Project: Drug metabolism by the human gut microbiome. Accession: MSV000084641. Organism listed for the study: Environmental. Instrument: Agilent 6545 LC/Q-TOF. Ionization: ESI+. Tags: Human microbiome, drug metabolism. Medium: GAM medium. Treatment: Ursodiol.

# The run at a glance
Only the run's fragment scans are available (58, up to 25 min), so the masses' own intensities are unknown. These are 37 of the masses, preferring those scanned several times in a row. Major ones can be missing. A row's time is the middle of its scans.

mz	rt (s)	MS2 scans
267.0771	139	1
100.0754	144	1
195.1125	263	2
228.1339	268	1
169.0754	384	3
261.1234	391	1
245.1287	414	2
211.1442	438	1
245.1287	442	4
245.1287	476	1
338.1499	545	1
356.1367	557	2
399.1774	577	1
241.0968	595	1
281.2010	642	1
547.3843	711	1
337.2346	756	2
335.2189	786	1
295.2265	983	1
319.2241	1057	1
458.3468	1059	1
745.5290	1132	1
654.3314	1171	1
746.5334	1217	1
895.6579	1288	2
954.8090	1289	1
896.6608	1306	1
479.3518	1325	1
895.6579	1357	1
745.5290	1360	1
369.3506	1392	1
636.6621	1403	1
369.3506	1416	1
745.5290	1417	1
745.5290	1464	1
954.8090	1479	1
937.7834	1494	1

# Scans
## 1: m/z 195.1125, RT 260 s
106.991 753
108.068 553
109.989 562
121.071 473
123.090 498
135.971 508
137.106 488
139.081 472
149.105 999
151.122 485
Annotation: C10H15N2O2+; most likely C10H14N2O2 as [M+H]+. No structure assigned. Some main peaks are unassigned, so the spectrum may be mixed.

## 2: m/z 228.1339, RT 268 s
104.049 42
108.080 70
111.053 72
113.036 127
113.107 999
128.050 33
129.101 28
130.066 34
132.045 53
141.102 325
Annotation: C10H18N3O3+; most likely C10H17N3O3 as [M+H]+. No structure assigned. Confidence 0.74. Likely class: Carboxylic acids and derivatives.
Annotated peaks: 141.102 = C7H13N2O+ (C3H5NO2 lost); 132.045 = C8H6NO+; 113.107 = C6H13N2+; 108.080 = C7H10N+; 104.049 = C7H6N+
Ranked candidates for C10H17N3O3 [M+H]+: 10% CC(C)CC1NC(=O)C(CC(N)=O)NC1=O; 8% Cordycedipeptide A, CCC(C)C1NC(=O)C(CC(N)=O)NC1=O; 82% none of these

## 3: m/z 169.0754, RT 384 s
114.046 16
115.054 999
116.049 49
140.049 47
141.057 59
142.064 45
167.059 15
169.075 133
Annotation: [M+H]+, C11H8N2, c1ccc2c(c1)[nH]c1cnccc12, Norharman [level 2]. (Organoheterocyclic compounds > Indoles and derivatives).
Annotated peaks: 169.075 = C11H9N2+ (precursor); 142.064 = C10H8N+ (HCN lost); 140.049 = C10H6N+ (CH3N lost); 116.049 = C8H6N+ (C3H3N lost); 115.054 = C9H7+ (C2H2N2 lost)

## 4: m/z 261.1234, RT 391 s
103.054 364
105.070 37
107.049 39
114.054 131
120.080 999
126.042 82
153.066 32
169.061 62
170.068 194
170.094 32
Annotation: C14H16N2O3, [M+H]+: cyclo(Phe-4-Hyp) or an isomer (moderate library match). O=C1NC(Cc2ccccc2)C(=O)N2CC(O)CC12. (Carboxylic acids and derivatives).
Annotated peaks: 169.061 = C7H9N2O3+ (C7H8 lost); 153.066 = C7H9N2O2+; 120.080 = C8H10N+; 114.054 = C5H8NO2+; 105.070 = C8H9+; 103.054 = C8H7+

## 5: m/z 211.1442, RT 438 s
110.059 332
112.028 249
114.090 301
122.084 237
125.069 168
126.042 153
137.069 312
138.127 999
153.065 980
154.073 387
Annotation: Tentatively Cyclo(proline-leucine), CC(C)CC1NC(=O)C2CCCN2C1=O or a related isomer (C11H18N2O2, [M+H]+). Confidence 0.67. Likely class: Carboxylic acids and derivatives.
Annotated peaks: 153.065 = C7H9N2O2+ (C4H10 lost); 138.127 = C9H16N+ (C2H3NO2 lost); 137.069 = C7H9N2O+ (C4H10O lost); 125.069 = C6H9N2O+ (C5H10O lost); 114.090 = C6H12NO+ (C5H7NO lost); 110.059 = C6H8NO+

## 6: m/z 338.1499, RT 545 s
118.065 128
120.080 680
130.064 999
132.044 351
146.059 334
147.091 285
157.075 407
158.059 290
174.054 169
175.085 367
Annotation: C19H20N3O3+; most likely C19H19N3O3 as [M+H]+. No structure assigned. Confidence 0.94.
Annotated peaks: 175.085 = C10H11N2O+; 174.054 = C10H8NO2+; 158.059 = C10H8NO+; 157.075 = C10H9N2+; 147.091 = C9H11N2+; 146.059 = C9H8NO+; 132.044 = C8H6NO+; 130.064 = C9H8N+; 120.080 = C8H10N+; 118.065 = C8H8N+

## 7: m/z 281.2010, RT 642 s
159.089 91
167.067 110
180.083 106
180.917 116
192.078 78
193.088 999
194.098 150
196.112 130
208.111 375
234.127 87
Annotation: C19H25N2+; most likely C19H24N2 as [M+H]+. No structure assigned. Confidence 0.95.
Annotated peaks: 208.111 = C15H14N+ (C4H11N lost); 196.112 = C14H14N+ (C5H11N lost)
Ranked candidates for C19H24N2 [M+H]+: 26% imipramine, CN(C)CCCN1c2ccccc2CCc2ccccc21; 5% CNCC(C)CN1c2ccccc2CCc2ccccc21; 69% none of these

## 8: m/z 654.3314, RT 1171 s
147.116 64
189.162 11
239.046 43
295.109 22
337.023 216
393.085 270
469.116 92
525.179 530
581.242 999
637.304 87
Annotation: [M+NH4]+ of C33H50O8P2, probably CC(C)(C)c1ccc(OP2(=O)OCC3(CO2)COP(=O)(Oc2ccc(C(C)(C)C)cc2C(C)(C)C)OC3)c(C(C)(C)C)c1. Confidence 0.72. Likely class: Organic phosphoric acids and derivatives.
Annotated peaks: 637.304 = C33H51O8P2+ (NH3 lost); 581.242 = C29H43O8P2+ (C4H11N lost); 525.179 = C25H35O8P2+; 469.116 = C21H27O8P2+; 393.085 = C15H23O8P2+; 147.116 = C11H15+
Ranked candidates for C33H50O8P2 [M+NH4]+: 72% CC(C)(C)c1ccc(OP2(=O)OCC3(CO2)COP(=O)(Oc2ccc(C(C)(C)C)cc2C(C)(C)C)OC3)c(C(C)(C)C)c1; 28% none of these

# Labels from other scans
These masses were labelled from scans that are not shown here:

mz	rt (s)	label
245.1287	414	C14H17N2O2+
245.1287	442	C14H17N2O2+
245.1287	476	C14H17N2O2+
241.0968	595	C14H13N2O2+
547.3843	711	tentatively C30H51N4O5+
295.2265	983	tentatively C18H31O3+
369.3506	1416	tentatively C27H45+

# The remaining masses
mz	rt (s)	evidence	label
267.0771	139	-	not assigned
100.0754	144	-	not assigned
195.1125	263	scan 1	probably C10H14N2O2 [M+H]+ (the spectrum may be mixed)
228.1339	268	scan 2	probably C10H17N3O3 [M+H]+
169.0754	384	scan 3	putatively Norharman, C11H8N2 [M+H]+
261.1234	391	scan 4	tentatively cyclo(Phe-4-Hyp) or an isomer, C14H16N2O3 [M+H]+
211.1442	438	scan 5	tentatively Cyclo(proline-leucine) or an isomer, C11H18N2O2 [M+H]+
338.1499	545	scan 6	probably C19H19N3O3 [M+H]+
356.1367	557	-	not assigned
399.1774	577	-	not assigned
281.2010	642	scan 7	probably C19H24N2 [M+H]+
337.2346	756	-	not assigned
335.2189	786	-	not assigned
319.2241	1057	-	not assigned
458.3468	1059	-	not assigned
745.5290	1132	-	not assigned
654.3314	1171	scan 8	likely CC(C)(C)c1ccc(OP2(=O)OCC3(CO2)COP(=O)(Oc2ccc(C(C)(C)C)cc2C(C)(C)C)OC3)c(C(C)(C)C)c1, C33H50O8P2 [M+NH4]+, usually a lab contaminant
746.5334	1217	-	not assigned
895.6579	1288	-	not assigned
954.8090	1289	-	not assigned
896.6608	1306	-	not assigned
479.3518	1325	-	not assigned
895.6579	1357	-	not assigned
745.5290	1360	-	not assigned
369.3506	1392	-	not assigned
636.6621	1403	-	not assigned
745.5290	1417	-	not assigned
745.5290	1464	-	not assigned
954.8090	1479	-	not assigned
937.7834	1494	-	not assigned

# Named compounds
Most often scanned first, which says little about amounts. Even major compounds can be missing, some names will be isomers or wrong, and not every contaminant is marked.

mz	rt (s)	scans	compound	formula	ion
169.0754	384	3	putatively Norharman	C11H8N2	[M+H]+
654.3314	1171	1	likely CC(C)(C)c1ccc(OP2(=O)OCC3(CO2)COP(=O)(Oc2ccc(C(C)(C)C)cc2C(C)(C)C)OC3)c(C(C)(C)C)c1, usually a lab contaminant	C33H50O8P2	[M+NH4]+
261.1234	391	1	tentatively cyclo(Phe-4-Hyp) or an isomer	C14H16N2O3	[M+H]+
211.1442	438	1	tentatively Cyclo(proline-leucine) or an isomer	C11H18N2O2	[M+H]+